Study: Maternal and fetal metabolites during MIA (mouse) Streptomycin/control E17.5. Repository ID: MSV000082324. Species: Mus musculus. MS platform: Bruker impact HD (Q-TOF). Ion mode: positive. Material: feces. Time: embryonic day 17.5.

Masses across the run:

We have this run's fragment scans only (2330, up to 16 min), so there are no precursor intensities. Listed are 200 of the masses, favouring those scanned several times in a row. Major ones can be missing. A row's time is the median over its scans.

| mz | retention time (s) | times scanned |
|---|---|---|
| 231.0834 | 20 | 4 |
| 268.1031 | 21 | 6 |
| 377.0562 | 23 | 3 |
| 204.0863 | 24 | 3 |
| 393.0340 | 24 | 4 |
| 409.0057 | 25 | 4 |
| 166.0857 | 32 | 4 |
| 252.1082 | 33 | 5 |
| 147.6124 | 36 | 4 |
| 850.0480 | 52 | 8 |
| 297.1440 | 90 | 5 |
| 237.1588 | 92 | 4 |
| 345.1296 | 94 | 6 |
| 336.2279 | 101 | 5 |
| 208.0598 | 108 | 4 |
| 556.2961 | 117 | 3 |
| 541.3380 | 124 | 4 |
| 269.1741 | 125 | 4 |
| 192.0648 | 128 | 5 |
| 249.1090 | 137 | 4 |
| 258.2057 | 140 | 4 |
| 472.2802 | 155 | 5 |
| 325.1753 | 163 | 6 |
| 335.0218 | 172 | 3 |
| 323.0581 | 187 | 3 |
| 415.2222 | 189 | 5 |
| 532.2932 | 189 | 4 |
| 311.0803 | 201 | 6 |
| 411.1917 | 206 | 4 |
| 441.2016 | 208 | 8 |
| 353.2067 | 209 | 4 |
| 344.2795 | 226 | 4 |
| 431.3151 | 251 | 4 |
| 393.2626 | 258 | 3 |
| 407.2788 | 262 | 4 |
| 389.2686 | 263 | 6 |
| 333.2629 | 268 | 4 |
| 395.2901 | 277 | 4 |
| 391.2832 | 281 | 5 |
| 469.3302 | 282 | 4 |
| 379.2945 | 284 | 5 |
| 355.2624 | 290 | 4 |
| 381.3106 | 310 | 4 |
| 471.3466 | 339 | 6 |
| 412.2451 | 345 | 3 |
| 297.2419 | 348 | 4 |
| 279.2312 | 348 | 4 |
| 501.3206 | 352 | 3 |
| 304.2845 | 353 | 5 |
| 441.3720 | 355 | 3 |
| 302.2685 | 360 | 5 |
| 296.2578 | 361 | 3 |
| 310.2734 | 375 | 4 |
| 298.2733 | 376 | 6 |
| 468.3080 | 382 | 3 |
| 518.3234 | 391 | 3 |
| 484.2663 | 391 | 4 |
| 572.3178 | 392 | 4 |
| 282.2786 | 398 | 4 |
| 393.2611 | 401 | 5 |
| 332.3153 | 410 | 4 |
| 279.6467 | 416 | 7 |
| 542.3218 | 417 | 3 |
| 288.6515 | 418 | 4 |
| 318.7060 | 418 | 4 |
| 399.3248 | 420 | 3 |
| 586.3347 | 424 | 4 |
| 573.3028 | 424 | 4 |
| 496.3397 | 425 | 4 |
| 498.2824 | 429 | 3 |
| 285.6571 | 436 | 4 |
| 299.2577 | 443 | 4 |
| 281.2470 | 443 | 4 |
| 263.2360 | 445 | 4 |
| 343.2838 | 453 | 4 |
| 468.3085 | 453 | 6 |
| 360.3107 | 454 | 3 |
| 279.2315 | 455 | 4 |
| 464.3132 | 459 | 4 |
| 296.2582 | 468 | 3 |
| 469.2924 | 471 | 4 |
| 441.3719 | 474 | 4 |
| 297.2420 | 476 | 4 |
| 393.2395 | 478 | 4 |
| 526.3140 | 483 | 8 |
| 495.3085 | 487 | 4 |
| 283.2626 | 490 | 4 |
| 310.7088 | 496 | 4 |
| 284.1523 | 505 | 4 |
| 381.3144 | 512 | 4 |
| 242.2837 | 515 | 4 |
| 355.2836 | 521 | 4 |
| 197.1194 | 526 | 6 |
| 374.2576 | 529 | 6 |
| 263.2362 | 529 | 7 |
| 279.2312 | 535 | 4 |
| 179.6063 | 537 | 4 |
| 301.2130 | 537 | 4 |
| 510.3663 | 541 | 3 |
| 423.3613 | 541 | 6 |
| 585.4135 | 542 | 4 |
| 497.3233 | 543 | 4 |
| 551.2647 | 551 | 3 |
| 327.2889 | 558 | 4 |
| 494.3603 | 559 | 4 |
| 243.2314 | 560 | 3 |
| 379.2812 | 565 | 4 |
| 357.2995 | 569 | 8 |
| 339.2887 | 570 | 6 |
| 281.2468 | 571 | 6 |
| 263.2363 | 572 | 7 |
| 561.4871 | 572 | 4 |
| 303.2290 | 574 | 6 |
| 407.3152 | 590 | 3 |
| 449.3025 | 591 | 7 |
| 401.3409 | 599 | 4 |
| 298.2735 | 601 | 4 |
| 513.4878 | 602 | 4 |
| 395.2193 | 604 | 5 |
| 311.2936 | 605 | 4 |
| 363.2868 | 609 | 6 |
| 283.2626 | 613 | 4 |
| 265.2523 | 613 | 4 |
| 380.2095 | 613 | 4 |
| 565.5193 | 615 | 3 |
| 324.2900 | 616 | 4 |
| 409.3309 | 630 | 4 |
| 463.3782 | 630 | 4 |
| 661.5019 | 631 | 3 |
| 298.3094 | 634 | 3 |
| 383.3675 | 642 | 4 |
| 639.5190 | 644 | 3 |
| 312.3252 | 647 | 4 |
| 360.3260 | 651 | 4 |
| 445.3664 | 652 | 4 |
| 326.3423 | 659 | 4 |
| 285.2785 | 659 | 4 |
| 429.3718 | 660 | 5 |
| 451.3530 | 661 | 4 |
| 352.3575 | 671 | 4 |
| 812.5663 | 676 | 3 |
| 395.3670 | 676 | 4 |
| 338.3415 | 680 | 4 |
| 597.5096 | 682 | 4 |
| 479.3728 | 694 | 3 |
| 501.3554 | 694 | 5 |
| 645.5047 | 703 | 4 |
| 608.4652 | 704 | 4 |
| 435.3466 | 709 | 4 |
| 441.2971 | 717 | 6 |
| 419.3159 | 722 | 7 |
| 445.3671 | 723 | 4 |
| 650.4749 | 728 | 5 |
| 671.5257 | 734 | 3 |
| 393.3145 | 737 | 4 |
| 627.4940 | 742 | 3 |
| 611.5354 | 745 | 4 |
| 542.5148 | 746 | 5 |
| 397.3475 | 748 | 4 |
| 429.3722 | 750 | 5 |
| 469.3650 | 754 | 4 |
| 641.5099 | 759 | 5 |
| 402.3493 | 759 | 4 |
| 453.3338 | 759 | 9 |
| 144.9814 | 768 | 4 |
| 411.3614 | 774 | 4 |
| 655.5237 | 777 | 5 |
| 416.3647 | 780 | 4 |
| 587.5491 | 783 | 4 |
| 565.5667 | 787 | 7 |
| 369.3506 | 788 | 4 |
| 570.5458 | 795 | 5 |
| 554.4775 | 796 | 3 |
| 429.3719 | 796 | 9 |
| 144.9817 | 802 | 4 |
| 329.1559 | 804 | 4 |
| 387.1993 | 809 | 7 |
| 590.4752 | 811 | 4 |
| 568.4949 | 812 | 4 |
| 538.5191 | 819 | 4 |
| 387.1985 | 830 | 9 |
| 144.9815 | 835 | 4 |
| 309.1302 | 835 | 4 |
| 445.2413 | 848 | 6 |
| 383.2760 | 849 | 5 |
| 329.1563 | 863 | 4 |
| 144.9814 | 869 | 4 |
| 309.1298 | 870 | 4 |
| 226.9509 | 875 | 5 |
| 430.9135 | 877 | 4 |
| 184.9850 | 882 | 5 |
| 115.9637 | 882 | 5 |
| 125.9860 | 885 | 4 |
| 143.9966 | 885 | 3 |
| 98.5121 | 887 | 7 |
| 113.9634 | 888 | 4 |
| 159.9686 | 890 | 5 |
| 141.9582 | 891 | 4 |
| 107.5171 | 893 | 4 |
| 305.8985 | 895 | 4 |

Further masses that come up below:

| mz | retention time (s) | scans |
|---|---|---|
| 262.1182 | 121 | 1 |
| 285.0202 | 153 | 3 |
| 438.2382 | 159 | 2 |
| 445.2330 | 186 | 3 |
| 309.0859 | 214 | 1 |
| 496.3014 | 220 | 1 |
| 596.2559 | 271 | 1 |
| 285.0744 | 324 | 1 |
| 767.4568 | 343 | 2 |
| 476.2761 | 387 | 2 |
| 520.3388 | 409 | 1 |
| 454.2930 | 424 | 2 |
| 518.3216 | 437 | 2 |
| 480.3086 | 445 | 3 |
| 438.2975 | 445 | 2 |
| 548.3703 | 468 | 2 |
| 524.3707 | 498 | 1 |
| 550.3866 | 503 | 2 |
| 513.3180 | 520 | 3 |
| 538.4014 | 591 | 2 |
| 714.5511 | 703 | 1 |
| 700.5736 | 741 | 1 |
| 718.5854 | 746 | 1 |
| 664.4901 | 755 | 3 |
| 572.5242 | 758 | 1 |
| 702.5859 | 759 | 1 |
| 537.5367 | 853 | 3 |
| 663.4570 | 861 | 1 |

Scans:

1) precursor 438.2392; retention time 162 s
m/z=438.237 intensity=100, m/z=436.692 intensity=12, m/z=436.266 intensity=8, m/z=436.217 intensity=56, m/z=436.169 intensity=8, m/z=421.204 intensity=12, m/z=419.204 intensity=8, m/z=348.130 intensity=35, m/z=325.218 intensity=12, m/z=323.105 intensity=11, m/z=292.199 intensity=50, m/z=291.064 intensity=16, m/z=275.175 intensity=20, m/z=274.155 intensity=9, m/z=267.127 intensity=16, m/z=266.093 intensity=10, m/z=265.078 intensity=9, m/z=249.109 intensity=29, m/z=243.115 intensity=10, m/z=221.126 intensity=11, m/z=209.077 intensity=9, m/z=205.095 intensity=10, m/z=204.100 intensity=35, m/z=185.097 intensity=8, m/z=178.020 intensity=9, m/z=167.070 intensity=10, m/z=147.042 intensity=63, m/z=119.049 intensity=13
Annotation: Tentatively Dicoumaroyl Spermidine, O=C(C=Cc1ccc(O)cc1)NCCCCNCCCNC(=O)C=Cc1ccc(O)cc1 (C25H31N3O4, [M+H]+).

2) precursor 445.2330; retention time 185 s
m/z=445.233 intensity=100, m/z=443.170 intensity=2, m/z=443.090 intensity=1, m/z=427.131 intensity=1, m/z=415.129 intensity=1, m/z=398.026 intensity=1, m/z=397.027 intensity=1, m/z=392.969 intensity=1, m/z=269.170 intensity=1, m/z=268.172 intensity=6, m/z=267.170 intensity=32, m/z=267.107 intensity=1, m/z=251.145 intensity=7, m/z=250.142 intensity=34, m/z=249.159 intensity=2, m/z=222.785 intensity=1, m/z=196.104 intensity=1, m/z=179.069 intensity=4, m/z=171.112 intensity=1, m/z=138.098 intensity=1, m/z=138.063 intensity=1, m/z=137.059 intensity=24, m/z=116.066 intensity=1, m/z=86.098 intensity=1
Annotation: Tentatively JBIR-94, COc1cc(CCC(=O)NCCCCNC(=O)CCc2ccc(O)c(OC)c2)ccc1O (C24H32N2O6, [M+H]+). Likely class: Phenols.
Assigned peaks: 137.059 C8H9O2+; 249.159 C14H21N2O2+; 250.142 C14H20NO3+; 267.170 C14H23N2O3+; 445.233 C24H33N2O6+ (precursor)
Ranked candidates for C24H32N2O6 [M+H]+: JBIR-94, COc1cc(CCC(=O)NCCCCNC(=O)CCc2ccc(O)c(OC)c2)ccc1O: 65%; other: 35%

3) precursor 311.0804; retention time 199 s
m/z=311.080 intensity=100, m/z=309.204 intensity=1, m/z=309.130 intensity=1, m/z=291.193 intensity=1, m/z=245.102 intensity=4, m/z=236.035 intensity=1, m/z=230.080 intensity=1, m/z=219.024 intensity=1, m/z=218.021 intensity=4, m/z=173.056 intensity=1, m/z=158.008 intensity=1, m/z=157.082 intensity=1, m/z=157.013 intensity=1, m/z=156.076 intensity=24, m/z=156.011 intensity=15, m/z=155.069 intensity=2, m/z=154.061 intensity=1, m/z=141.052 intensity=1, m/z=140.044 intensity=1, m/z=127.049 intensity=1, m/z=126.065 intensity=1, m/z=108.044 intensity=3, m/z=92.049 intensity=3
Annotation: [M+H]+, C12H14N4O4S, COc1cc(NS(=O)(=O)c2ccc(N)cc2)nc(OC)n1, Sulfadimethoxine [level 2] The isomer Sulfadoxine (COc1ncnc(NS(=O)(=O)c2ccc(N)cc2)c1OC) fits about as well.
Assigned peaks: 92.049 C6H6N+; 108.044 C6H6NO+; 154.061 C6H8N3O2+; 155.069 C8H11O3+; 156.011 C6H6NO2S+; 156.076 C6H10N3O2+; 218.021 C6H8N3O4S+; 245.102 C12H13N4O2+; 311.080 C12H15N4O4S+ (precursor)

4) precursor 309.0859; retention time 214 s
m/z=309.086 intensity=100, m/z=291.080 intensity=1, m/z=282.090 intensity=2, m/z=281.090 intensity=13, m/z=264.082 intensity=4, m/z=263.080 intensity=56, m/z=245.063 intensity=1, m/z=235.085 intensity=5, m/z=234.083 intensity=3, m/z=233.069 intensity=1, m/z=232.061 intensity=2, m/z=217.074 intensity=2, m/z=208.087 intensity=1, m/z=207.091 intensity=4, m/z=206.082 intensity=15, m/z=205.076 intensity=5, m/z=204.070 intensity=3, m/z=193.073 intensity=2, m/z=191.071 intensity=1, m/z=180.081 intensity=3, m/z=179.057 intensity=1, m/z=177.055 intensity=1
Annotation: [M+H]+ of C17H12N2O4; a weak lead is Flazin, O=C(O)c1cc2c([nH]c3ccccc32)c(-c2ccc(CO)o2)n1 or something close to it. Likely class: Harmala alkaloids.
Assigned peaks: 205.076 C14H9N2+; 207.091 C14H11N2+; 235.085 C15H11N2O+; 263.080 C16H11N2O2+; 281.090 C16H13N2O3+; 309.086 C17H13N2O4+ (precursor)
Ranked candidates for C17H12N2O4 [M+H]+: Flazin, O=C(O)c1cc2c([nH]c3ccccc32)c(-c2ccc(CO)o2)n1: 47%; other: 53%

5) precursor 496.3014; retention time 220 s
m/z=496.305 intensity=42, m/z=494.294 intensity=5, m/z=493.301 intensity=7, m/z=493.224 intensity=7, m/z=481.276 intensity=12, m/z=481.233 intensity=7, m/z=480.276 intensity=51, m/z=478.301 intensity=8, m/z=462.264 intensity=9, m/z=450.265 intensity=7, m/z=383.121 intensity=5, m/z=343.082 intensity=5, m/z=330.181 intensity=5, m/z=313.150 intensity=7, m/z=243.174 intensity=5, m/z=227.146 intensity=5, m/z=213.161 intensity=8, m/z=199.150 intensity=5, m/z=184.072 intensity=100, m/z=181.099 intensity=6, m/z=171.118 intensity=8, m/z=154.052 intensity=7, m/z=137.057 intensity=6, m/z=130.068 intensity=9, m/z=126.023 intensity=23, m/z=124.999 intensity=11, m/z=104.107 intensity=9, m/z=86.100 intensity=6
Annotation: A weak lead: PC 15:0, C23H46NO8P, [M+H]+.
Assigned peaks: 104.107 C5H14NO+; 124.999 C2H6O4P+; 181.099 C7H18O3P+; 184.072 C5H15NO4P+; 243.174 C17H23O+; 496.305 C23H47NO8P+ (precursor)

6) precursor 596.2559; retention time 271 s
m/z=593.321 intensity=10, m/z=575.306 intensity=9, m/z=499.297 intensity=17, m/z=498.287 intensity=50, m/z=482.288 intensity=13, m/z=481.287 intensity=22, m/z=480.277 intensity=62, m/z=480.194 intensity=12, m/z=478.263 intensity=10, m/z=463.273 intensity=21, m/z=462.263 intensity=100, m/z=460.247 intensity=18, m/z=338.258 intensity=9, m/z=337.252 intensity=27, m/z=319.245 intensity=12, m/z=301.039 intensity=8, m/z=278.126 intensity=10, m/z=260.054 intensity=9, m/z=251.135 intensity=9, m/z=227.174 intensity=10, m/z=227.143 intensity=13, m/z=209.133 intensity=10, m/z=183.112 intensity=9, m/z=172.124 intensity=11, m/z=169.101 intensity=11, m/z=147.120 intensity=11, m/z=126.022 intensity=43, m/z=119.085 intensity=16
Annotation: [M+H]+ of C26H45NO10S2; a weak lead is 3-Sulfocholyltaurine, CC(CCC(=O)NCCS(=O)(=O)O)C1CCC2C3C(O)CC4CC(OS(=O)(=O)O)CCC4(C)C3CC(O)C12C or something close to it.
Assigned peaks: 119.085 C9H11+; 126.022 C2H8NO3S+; 147.120 C8H19S+; 169.101 C13H13+; 172.124 C13H16+•; 209.133 C16H17+; 227.143 C16H19O+; 260.054 C13H10NO5+; 301.039 C9H17O7S2+; 319.245 C21H35S+; 337.252 C24H33O+; 460.247 C23H40O7S+•; 463.273 C23H43O7S+; 480.194 C17H38NO10S2+; 498.287 C26H44NO6S+; 499.297 C26H45NO6S+•
Ranked candidates for C26H45NO10S2 [M+H]+: 3-Sulfocholyltaurine, CC(CCC(=O)NCCS(=O)(=O)O)C1CCC2C3C(O)CC4CC(OS(=O)(=O)O)CCC4(C)C3CC(O)C12C: 16%; CC(CCC(=O)NCCS(=O)(=O)O)C1CCC2C3C(OS(=O)(=O)O)CC4CC(O)CCC4(C)C3CC(O)C12C: 7%; CC(CCC(=O)NCCS(=O)(=O)O)C1CCC2C3C(OS(=O)(=O)O)C(O)C4CC(O)CCC4(C)C3CCC12C: 3%; other: 74%

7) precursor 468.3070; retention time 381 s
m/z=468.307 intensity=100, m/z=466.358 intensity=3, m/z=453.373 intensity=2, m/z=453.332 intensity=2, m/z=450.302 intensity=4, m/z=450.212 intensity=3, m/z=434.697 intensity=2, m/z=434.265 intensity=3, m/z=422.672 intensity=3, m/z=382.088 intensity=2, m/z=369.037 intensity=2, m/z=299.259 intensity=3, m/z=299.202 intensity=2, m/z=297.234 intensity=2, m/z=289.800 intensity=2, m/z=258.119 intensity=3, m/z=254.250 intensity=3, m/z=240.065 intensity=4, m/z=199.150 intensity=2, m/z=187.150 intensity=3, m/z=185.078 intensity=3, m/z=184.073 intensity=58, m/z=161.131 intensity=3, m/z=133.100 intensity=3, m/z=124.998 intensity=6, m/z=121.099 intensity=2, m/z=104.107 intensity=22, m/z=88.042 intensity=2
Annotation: lysophosphatidylcholine; LPC 14:0; C22H46NO7P; [M+H]+.
Assigned peaks: 104.107 C5H14NO+; 124.998 C2H6O4P+; 133.100 C10H13+; 161.131 C12H17+; 184.073 C5H15NO4P+; 299.259 C18H35O3+; 434.265 C21H41NO6P+; 468.307 C22H47NO7P+ (precursor)

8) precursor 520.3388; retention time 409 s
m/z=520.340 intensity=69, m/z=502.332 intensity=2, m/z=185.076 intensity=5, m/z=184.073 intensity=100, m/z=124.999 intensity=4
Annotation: Likely the lipid LPC 18:2 (C26H50NO7P, [M+H]+).
Assigned peaks: 124.999 C2H6O4P+; 184.073 C5H15NO4P+; 520.340 C26H51NO7P+ (precursor)

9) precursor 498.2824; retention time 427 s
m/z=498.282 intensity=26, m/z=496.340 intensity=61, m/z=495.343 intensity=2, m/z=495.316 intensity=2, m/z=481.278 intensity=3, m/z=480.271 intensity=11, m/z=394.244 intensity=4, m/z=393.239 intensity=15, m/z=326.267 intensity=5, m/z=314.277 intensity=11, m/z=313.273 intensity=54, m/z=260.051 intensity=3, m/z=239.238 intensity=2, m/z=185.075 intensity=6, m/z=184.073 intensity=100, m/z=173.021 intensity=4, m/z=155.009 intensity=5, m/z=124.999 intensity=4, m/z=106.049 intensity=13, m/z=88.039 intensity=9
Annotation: [M+H]+ of LPS 16:0, C22H44NO9P.
Assigned peaks: 88.039 C3H6NO2+; 106.049 C3H8NO3+; 124.999 C2H6O4P+; 155.009 C3H8O5P+; 173.021 C3H10O6P+; 184.073 C5H15NO4P+; 313.273 C19H37O3+; 326.267 C19H36NO3+; 393.239 C19H38O6P+; 480.271 C22H43NO8P+; 498.282 C22H45NO9P+ (precursor)

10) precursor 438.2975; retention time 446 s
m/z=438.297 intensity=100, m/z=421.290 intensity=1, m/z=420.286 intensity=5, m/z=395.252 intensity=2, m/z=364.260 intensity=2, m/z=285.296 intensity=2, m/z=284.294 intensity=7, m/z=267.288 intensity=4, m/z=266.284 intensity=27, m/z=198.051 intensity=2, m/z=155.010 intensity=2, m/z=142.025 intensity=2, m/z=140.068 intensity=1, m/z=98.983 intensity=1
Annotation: [M+H]+ of C21H44NO6P. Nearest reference: LPE O-16:1; the fit is partial. Belongs to ether lysophosphatidylethanolamine.
Assigned peaks: 142.025 C2H9NO4P+; 155.010 C3H8O5P+; 266.284 C18H36N+; 284.294 C18H38NO+; 364.260 C18H39NO4P+; 420.286 C21H43NO5P+; 438.297 C21H45NO6P+ (precursor)

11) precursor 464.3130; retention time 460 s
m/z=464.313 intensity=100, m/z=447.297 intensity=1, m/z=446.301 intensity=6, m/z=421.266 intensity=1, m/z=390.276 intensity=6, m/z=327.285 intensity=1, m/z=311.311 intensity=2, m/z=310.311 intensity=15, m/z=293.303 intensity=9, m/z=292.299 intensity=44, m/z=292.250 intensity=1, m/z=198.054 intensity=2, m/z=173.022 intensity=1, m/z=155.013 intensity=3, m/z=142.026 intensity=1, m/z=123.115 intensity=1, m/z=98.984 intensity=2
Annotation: C23H46NO6P, seen as [M+H]+: LPE O-18:2. Belongs to ether lysophosphatidylethanolamine.
Assigned peaks: 292.299 C20H38N+; 310.311 C20H40NO+; 390.276 C20H41NO4P+; 446.301 C23H45NO5P+; 464.313 C23H47NO6P+ (precursor)

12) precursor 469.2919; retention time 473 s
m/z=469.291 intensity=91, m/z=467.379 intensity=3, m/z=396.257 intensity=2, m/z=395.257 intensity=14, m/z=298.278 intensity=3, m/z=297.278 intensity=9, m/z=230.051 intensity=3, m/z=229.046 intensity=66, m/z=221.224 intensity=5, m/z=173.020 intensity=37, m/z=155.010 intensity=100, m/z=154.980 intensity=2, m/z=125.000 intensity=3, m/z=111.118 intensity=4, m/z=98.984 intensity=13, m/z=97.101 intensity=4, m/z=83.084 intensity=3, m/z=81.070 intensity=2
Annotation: [M+H]+ of LPG O-16:1, C22H45O8P.
Assigned peaks: 98.984 H4O4P+; 155.010 C3H8O5P+; 173.020 C3H10O6P+; 229.046 C6H14O7P+; 297.278 C19H37O2+; 395.257 C19H40O6P+; 469.291 C22H46O8P+ (precursor)

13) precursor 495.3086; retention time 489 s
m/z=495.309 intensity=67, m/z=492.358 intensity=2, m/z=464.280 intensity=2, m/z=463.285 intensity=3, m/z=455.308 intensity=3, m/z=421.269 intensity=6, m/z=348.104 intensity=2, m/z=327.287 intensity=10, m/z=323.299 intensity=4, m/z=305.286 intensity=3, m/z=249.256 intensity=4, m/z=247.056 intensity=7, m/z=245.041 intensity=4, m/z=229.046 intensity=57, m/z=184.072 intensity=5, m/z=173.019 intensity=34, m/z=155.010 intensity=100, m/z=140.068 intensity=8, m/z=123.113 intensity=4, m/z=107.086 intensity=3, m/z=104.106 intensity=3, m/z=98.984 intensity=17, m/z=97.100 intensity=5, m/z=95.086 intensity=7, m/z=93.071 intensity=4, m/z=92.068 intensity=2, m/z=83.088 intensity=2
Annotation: Likely the lipid LPG O-18:2 (C24H47O8P, [M+H]+).
Assigned peaks: 97.100 C7H13+; 98.984 H4O4P+; 155.010 C3H8O5P+; 229.046 C6H14O7P+; 245.041 C6H14O8P+; 247.056 C6H16O8P+; 249.256 C18H33+; 327.287 C20H39O3+; 421.269 C21H42O6P+; 495.309 C24H48O8P+ (precursor)

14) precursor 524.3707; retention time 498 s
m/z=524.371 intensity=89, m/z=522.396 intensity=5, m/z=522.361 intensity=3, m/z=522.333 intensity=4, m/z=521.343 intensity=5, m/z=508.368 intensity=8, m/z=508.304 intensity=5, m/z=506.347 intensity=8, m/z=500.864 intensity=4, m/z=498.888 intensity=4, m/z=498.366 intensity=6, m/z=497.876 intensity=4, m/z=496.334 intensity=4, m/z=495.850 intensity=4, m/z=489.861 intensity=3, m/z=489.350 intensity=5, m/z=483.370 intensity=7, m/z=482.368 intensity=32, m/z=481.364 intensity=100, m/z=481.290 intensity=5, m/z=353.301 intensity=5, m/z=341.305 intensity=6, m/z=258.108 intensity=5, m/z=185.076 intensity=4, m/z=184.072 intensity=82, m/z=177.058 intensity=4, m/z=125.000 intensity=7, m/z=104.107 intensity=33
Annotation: LPC 18:0, C26H54NO7P, [M+H]+; lysophosphatidylcholine by its class-specific fragments.
Assigned peaks: 104.107 C5H14NO+; 125.000 C2H6O4P+; 258.108 C8H21NO6P+; 341.305 C21H41O3+; 481.364 C25H54O6P+; 524.371 C26H55NO7P+ (precursor)

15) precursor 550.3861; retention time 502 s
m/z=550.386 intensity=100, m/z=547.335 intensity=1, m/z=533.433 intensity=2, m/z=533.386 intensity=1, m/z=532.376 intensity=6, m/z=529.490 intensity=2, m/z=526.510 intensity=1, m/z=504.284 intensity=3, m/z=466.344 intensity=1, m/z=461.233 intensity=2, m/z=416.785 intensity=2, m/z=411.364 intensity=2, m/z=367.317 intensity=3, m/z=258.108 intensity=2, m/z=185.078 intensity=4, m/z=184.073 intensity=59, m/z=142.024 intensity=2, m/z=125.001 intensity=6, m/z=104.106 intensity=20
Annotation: [M+H]+ of LPC 20:1, C28H56NO7P (rule-based lipid annotation).
Assigned peaks: 104.106 C5H14NO+; 184.073 C5H15NO4P+; 532.376 C28H55NO6P+; 550.386 C28H57NO7P+ (precursor)

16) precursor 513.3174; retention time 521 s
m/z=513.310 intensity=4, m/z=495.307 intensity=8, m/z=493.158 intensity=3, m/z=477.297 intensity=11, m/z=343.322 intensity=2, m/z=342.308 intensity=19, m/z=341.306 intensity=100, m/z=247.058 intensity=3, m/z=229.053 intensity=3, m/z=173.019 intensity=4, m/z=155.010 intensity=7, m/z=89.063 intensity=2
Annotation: A weak lead: LPG 18:0, C24H49O9P, [M+H]+.
Assigned peaks: 155.010 C3H8O5P+; 341.306 C21H41O3+; 477.297 C24H46O7P+; 495.307 C24H48O8P+

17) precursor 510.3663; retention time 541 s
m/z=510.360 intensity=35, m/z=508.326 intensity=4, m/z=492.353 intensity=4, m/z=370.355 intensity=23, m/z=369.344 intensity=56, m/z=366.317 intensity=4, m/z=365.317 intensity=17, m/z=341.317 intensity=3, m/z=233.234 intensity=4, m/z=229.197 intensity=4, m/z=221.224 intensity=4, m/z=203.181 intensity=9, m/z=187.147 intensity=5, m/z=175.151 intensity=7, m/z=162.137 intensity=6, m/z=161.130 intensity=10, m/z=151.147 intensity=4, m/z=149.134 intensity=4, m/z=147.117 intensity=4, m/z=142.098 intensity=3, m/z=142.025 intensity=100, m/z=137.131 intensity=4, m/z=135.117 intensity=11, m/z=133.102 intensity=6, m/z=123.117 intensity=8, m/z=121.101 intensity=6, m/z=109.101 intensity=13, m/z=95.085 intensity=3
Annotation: [M+H]+ of C29H52NO4P; a weak lead is CC(C)CCCC(C)C1CCC2C3CC=C4CC(OP(=O)(O)OCCN)CCC4(C)C3CCC12C or something close to it.
Assigned peaks: 109.101 C8H13+; 121.101 C9H13+; 123.117 C9H15+; 135.117 C10H15+; 137.131 C10H17+; 142.025 C2H9NO4P+; 147.117 C11H15+; 151.147 C11H19+; 187.147 C14H19+; 365.317 C20H46O3P+
Ranked candidates for C29H52NO4P [M+H]+: CC(C)CCCC(C)C1CCC2C3CC=C4CC(OP(=O)(O)OCCN)CCC4(C)C3CCC12C: 16%; other: 84%

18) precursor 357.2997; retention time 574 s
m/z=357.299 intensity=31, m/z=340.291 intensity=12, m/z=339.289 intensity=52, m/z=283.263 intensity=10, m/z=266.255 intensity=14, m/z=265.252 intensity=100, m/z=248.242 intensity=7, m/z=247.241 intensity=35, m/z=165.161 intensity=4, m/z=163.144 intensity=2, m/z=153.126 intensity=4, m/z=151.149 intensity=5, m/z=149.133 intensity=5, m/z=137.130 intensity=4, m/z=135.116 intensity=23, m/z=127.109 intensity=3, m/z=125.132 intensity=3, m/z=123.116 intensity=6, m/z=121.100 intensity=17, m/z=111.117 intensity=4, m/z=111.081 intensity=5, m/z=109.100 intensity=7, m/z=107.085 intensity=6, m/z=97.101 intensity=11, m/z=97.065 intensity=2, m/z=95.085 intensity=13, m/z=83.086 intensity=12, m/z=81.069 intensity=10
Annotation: [M+H]+ of MG 18:1, C21H40O4; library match, given at the level the spectrum supports.
Assigned peaks: 81.069 C6H9+; 83.086 C6H11+; 95.085 C7H11+; 97.065 C6H9O+; 97.101 C7H13+; 107.085 C8H11+; 111.081 C7H11O+; 111.117 C8H15+; 123.116 C9H15+; 125.132 C9H17+; 135.116 C10H15+; 149.133 C11H17+; 151.149 C11H19+; 153.126 C10H17O+; 247.241 C18H31+; 265.252 C18H33O+; 283.263 C18H35O2+; 339.289 C21H39O3+; 357.299 C21H41O4+ (precursor)

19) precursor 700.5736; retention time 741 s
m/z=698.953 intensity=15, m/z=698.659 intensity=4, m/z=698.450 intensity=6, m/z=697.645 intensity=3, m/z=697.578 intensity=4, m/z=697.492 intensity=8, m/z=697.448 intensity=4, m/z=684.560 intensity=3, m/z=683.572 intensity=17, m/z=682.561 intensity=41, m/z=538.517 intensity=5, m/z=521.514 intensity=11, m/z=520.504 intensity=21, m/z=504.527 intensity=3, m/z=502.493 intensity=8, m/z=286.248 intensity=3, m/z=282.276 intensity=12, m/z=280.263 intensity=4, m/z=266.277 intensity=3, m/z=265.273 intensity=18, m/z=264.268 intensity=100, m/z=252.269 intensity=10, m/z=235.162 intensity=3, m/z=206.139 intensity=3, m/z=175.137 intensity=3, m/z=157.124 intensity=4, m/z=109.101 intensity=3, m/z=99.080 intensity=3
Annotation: [M+H]+ of HexCer 18:1;O2/16:0, C40H77NO8 (rule-based lipid annotation).
Assigned peaks: 252.269 C17H34N+; 264.268 C18H34N+; 538.517 C34H68NO3+; 682.561 C40H76NO7+

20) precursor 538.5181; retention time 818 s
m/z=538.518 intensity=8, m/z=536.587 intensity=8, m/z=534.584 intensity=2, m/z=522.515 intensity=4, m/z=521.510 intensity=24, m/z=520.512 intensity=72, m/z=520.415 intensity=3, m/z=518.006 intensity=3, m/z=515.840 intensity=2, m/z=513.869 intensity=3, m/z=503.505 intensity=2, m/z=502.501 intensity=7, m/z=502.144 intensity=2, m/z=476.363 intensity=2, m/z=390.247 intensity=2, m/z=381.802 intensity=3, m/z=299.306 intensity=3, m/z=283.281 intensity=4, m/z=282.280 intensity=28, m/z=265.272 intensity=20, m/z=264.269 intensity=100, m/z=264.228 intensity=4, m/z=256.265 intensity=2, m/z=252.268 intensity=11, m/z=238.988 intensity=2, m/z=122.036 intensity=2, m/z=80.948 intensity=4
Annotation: The fragments point to ceramide: Cer 18:1;O2/16:0, C34H67NO3, [M+H]+.
Assigned peaks: 252.268 C17H34N+; 264.269 C18H34N+; 538.518 C34H68NO3+ (precursor)

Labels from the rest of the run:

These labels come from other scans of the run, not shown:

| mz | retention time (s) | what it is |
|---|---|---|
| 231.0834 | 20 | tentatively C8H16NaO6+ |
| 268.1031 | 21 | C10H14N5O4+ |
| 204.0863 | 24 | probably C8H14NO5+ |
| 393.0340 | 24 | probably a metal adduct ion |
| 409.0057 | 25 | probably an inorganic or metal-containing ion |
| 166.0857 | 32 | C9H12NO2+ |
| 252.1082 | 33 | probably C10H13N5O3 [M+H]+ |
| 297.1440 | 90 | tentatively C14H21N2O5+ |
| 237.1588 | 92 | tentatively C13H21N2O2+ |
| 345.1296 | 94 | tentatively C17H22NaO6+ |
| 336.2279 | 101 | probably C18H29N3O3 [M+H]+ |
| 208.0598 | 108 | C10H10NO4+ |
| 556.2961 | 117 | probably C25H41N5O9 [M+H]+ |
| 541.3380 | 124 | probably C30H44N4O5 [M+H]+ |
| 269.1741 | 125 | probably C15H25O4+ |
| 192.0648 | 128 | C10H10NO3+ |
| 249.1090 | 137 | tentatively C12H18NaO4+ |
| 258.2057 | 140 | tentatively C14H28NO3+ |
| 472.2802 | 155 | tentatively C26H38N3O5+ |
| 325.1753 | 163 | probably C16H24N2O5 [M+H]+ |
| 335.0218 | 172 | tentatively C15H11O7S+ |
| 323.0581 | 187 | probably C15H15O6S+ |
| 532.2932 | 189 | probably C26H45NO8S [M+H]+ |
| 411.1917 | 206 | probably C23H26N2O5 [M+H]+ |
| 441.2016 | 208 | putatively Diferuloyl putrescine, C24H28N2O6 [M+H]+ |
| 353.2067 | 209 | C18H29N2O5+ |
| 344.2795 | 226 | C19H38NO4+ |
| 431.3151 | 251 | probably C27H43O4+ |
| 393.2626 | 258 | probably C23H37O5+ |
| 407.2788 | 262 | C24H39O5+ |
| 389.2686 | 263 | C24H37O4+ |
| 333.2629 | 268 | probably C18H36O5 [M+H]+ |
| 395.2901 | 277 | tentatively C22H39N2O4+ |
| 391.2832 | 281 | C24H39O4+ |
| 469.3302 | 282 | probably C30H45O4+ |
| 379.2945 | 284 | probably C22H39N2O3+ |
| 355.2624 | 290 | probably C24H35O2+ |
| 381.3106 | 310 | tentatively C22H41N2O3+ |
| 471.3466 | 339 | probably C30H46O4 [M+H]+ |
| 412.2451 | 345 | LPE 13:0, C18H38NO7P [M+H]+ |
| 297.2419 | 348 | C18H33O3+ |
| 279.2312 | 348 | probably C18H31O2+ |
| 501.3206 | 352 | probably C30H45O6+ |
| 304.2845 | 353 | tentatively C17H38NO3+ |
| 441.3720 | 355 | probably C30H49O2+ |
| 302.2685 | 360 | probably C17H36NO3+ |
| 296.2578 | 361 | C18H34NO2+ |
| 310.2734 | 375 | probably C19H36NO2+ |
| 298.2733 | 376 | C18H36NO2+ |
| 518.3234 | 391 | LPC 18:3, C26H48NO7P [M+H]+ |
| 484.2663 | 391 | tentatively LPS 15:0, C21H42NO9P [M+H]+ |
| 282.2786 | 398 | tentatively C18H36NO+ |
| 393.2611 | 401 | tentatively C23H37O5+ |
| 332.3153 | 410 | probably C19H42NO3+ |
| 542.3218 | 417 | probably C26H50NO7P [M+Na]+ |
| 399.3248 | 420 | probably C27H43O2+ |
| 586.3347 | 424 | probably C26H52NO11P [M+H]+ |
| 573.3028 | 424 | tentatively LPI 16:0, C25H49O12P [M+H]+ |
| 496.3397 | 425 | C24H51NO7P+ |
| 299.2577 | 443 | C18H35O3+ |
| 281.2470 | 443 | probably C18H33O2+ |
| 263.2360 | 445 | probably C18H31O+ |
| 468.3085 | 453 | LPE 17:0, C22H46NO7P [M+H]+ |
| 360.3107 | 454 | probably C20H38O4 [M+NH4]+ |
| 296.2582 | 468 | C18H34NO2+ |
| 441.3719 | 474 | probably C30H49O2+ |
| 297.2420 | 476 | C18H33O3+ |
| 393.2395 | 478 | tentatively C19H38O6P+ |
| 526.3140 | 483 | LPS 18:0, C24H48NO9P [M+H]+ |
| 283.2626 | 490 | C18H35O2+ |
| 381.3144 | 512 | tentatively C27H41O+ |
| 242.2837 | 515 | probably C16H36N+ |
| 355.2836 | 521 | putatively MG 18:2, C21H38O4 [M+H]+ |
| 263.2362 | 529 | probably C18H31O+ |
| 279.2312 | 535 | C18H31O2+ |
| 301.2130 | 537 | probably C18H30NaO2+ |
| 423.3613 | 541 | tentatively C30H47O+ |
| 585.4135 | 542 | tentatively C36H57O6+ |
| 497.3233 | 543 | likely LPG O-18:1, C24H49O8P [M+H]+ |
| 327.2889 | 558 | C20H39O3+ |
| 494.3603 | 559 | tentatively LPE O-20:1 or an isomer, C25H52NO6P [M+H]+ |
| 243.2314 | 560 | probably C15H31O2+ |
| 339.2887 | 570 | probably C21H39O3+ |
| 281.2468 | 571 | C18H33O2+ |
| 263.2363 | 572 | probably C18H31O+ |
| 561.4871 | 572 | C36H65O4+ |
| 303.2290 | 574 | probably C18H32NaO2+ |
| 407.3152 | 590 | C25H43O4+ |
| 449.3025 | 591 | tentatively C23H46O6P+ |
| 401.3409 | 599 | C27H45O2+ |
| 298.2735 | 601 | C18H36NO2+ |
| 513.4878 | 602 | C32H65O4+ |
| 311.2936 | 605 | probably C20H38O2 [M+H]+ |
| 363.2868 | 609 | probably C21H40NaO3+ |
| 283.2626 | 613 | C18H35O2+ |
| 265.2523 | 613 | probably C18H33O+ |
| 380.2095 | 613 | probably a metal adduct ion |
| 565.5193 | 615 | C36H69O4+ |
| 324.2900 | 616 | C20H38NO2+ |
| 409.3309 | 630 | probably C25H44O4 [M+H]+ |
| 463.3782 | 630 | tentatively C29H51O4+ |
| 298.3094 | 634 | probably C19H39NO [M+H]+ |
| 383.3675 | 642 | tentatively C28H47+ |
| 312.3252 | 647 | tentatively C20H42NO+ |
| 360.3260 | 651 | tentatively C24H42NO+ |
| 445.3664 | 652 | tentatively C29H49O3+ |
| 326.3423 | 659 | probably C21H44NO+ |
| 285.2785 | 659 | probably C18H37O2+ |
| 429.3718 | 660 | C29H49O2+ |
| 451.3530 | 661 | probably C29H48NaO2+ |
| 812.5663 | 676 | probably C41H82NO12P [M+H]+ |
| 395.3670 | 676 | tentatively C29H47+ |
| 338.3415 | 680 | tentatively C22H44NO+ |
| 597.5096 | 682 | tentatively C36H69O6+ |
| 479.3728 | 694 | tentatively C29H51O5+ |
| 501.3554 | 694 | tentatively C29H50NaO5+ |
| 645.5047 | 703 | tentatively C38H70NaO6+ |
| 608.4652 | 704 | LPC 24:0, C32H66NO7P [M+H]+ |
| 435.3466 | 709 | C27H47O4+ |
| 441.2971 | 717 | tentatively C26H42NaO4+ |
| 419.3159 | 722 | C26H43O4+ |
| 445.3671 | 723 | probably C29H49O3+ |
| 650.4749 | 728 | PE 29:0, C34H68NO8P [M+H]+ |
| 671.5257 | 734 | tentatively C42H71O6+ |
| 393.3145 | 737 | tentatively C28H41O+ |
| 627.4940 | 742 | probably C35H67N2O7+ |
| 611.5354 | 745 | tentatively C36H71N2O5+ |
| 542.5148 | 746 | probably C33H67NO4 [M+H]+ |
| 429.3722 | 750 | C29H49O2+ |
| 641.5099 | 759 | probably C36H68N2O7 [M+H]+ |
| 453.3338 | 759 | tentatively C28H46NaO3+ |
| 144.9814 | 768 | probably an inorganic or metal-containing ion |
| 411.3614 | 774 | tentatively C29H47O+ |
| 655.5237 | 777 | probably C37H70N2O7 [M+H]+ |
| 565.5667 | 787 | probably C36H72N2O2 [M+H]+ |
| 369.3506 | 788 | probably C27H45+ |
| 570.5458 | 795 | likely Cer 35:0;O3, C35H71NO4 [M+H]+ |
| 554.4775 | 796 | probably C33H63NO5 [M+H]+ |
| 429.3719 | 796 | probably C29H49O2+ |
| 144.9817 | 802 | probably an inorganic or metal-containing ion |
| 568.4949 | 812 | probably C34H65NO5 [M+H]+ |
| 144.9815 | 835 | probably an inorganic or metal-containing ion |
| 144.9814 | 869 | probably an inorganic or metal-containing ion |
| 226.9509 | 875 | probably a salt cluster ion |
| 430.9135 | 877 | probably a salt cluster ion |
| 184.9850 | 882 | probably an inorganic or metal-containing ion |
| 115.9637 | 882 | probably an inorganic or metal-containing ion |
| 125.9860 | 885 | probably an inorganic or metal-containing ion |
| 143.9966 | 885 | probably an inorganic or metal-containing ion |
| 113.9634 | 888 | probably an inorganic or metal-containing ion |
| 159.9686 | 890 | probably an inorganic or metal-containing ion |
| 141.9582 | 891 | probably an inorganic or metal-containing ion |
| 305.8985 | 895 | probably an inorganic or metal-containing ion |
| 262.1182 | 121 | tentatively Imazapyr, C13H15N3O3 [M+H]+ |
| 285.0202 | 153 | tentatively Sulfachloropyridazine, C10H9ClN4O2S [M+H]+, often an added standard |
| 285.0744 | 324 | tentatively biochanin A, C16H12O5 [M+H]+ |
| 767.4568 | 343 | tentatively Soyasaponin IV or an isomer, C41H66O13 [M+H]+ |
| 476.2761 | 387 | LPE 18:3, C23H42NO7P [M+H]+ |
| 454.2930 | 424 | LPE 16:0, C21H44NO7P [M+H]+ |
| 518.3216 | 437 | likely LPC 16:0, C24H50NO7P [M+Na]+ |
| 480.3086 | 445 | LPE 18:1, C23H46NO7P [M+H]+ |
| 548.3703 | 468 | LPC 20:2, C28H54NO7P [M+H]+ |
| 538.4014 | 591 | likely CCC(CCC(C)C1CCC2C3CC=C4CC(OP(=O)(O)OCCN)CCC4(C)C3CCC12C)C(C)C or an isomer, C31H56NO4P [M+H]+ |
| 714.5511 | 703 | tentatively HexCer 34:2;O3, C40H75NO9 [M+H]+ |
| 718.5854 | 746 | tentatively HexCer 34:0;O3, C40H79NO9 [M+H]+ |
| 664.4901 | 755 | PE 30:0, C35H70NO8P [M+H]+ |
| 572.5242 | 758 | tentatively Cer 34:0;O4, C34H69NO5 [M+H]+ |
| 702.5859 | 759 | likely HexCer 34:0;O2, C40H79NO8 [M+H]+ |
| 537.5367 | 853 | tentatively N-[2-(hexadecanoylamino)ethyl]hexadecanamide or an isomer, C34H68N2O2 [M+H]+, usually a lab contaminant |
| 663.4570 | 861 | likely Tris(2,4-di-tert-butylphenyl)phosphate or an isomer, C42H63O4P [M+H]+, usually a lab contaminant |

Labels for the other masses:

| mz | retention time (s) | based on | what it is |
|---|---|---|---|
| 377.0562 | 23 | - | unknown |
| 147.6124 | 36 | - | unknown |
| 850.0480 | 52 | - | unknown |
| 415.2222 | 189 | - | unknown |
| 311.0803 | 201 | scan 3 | putatively Sulfadimethoxine or an isomer, C12H14N4O4S [M+H]+, often an added standard |
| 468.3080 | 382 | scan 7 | LPC 14:0, C22H46NO7P [M+H]+ |
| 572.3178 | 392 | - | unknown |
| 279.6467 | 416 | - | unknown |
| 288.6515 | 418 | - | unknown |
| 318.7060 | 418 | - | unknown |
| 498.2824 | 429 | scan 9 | LPS 16:0, C22H44NO9P [M+H]+ |
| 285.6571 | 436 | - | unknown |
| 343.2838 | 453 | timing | probably [M+H]+ of the molecule that gives 360.3107 (C20H38O4) |
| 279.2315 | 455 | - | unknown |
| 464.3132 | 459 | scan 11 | putatively LPE O-18:2, C23H46NO6P [M+H]+ |
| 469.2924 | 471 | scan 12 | LPG O-16:1, C22H45O8P [M+H]+ |
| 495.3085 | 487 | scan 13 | likely LPG O-18:2, C24H47O8P [M+H]+ |
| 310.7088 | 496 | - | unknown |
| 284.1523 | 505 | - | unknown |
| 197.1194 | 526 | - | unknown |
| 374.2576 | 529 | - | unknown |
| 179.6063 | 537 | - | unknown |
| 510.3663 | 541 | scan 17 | tentatively CC(C)CCCC(C)C1CCC2C3CC=C4CC(OP(=O)(O)OCCN)CCC4(C)C3CCC12C or an isomer, C29H52NO4P [M+H]+ |
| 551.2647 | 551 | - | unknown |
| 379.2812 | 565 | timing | probably [M+Na]+ of the molecule that gives 357.2995 (putatively MG 18:1) |
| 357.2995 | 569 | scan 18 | putatively MG 18:1, C21H40O4 [M+H]+ |
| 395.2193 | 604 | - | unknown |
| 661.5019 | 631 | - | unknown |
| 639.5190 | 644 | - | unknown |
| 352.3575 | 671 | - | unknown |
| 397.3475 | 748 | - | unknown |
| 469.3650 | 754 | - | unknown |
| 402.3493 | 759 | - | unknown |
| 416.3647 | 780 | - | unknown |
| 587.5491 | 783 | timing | probably [M+Na]+ of the molecule that gives 565.5667 (C36H72N2O2) |
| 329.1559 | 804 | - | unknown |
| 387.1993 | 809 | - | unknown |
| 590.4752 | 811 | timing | probably [M+Na]+ of the molecule that gives 568.4949 (C34H65NO5) |
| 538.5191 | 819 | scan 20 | Cer 18:1;O2/16:0, C34H67NO3 [M+H]+ |
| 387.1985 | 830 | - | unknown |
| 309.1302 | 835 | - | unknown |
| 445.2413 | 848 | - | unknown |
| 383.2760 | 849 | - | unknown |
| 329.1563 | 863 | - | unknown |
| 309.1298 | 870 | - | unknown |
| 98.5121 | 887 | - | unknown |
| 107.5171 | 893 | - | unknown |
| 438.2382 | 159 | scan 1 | tentatively Dicoumaroyl Spermidine, C25H31N3O4 [M+H]+ |
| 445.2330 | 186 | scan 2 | tentatively JBIR-94, C24H32N2O6 [M+H]+ |
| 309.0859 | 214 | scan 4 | tentatively Flazin or an isomer, C17H12N2O4 [M+H]+ |
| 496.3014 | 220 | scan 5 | tentatively PC 15:0, C23H46NO8P [M+H]+ |
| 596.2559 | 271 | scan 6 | tentatively 3-Sulfocholyltaurine or an isomer, C26H45NO10S2 [M+H]+ |
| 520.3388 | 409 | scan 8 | likely LPC 18:2, C26H50NO7P [M+H]+ |
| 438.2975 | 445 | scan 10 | tentatively LPE O-16:1 or an isomer, C21H44NO6P [M+H]+ |
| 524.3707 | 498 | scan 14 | LPC 18:0, C26H54NO7P [M+H]+ |
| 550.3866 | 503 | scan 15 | LPC 20:1, C28H56NO7P [M+H]+ |
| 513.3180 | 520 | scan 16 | tentatively LPG 18:0, C24H49O9P [M+H]+ |
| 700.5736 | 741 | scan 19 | HexCer 18:1;O2/16:0, C40H77NO8 [M+H]+ |

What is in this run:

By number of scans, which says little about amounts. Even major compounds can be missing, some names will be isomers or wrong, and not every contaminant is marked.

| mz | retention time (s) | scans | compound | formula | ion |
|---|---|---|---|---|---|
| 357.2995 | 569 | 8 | putatively MG 18:1 | C21H40O4 | [M+H]+ |
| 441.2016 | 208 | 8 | putatively Diferuloyl putrescine | C24H28N2O6 | [M+H]+ |
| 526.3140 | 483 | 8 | LPS 18:0 | C24H48NO9P | [M+H]+ |
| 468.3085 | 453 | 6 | LPE 17:0 | C22H46NO7P | [M+H]+ |
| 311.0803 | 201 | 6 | putatively Sulfadimethoxine or an isomer, often an added standard | C12H14N4O4S | [M+H]+ |
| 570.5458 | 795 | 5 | likely Cer 35:0;O3 | C35H71NO4 | [M+H]+ |
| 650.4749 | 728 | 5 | PE 29:0 | C34H68NO8P | [M+H]+ |
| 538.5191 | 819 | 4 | Cer 18:1;O2/16:0 | C34H67NO3 | [M+H]+ |
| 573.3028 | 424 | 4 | tentatively LPI 16:0 | C25H49O12P | [M+H]+ |
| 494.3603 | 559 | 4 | tentatively LPE O-20:1 or an isomer | C25H52NO6P | [M+H]+ |
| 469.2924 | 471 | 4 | LPG O-16:1 | C22H45O8P | [M+H]+ |
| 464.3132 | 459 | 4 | putatively LPE O-18:2 | C23H46NO6P | [M+H]+ |
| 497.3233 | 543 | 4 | likely LPG O-18:1 | C24H49O8P | [M+H]+ |
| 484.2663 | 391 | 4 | tentatively LPS 15:0 | C21H42NO9P | [M+H]+ |
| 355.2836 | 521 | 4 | putatively MG 18:2 | C21H38O4 | [M+H]+ |
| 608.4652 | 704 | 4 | LPC 24:0 | C32H66NO7P | [M+H]+ |
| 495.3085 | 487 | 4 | likely LPG O-18:2 | C24H47O8P | [M+H]+ |
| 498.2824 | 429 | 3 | LPS 16:0 | C22H44NO9P | [M+H]+ |
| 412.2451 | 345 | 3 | LPE 13:0 | C18H38NO7P | [M+H]+ |
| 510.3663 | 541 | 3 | tentatively CC(C)CCCC(C)C1CCC2C3CC=C4CC(OP(=O)(O)OCCN)CCC4(C)C3CCC12C or an isomer | C29H52NO4P | [M+H]+ |
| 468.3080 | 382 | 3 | LPC 14:0 | C22H46NO7P | [M+H]+ |
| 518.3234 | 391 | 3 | LPC 18:3 | C26H48NO7P | [M+H]+ |
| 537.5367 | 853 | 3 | tentatively N-[2-(hexadecanoylamino)ethyl]hexadecanamide or an isomer, usually a lab contaminant | C34H68N2O2 | [M+H]+ |
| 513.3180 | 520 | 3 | tentatively LPG 18:0 | C24H49O9P | [M+H]+ |
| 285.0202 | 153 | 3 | tentatively Sulfachloropyridazine, often an added standard | C10H9ClN4O2S | [M+H]+ |
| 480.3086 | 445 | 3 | LPE 18:1 | C23H46NO7P | [M+H]+ |
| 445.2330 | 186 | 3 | tentatively JBIR-94 | C24H32N2O6 | [M+H]+ |
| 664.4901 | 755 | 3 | PE 30:0 | C35H70NO8P | [M+H]+ |
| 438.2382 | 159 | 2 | tentatively Dicoumaroyl Spermidine | C25H31N3O4 | [M+H]+ |
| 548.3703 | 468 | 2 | LPC 20:2 | C28H54NO7P | [M+H]+ |
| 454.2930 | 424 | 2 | LPE 16:0 | C21H44NO7P | [M+H]+ |
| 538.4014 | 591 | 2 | likely CCC(CCC(C)C1CCC2C3CC=C4CC(OP(=O)(O)OCCN)CCC4(C)C3CCC12C)C(C)C or an isomer | C31H56NO4P | [M+H]+ |
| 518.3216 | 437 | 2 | likely LPC 16:0 | C24H50NO7P | [M+Na]+ |
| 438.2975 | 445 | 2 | tentatively LPE O-16:1 or an isomer | C21H44NO6P | [M+H]+ |
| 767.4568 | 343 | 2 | tentatively Soyasaponin IV or an isomer | C41H66O13 | [M+H]+ |
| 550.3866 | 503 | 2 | LPC 20:1 | C28H56NO7P | [M+H]+ |
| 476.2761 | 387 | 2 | LPE 18:3 | C23H42NO7P | [M+H]+ |
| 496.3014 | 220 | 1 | tentatively PC 15:0 | C23H46NO8P | [M+H]+ |
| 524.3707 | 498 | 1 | LPC 18:0 | C26H54NO7P | [M+H]+ |
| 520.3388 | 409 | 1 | likely LPC 18:2 | C26H50NO7P | [M+H]+ |
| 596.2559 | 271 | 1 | tentatively 3-Sulfocholyltaurine or an isomer | C26H45NO10S2 | [M+H]+ |
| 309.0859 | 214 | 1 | tentatively Flazin or an isomer | C17H12N2O4 | [M+H]+ |
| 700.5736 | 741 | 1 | HexCer 18:1;O2/16:0 | C40H77NO8 | [M+H]+ |
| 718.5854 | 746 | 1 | tentatively HexCer 34:0;O3 | C40H79NO9 | [M+H]+ |
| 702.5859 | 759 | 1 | likely HexCer 34:0;O2 | C40H79NO8 | [M+H]+ |
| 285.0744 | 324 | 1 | tentatively biochanin A | C16H12O5 | [M+H]+ |
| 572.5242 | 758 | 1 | tentatively Cer 34:0;O4 | C34H69NO5 | [M+H]+ |
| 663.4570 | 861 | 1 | likely Tris(2,4-di-tert-butylphenyl)phosphate or an isomer, usually a lab contaminant | C42H63O4P | [M+H]+ |
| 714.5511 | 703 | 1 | tentatively HexCer 34:2;O3 | C40H75NO9 | [M+H]+ |
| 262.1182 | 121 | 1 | tentatively Imazapyr | C13H15N3O3 | [M+H]+ |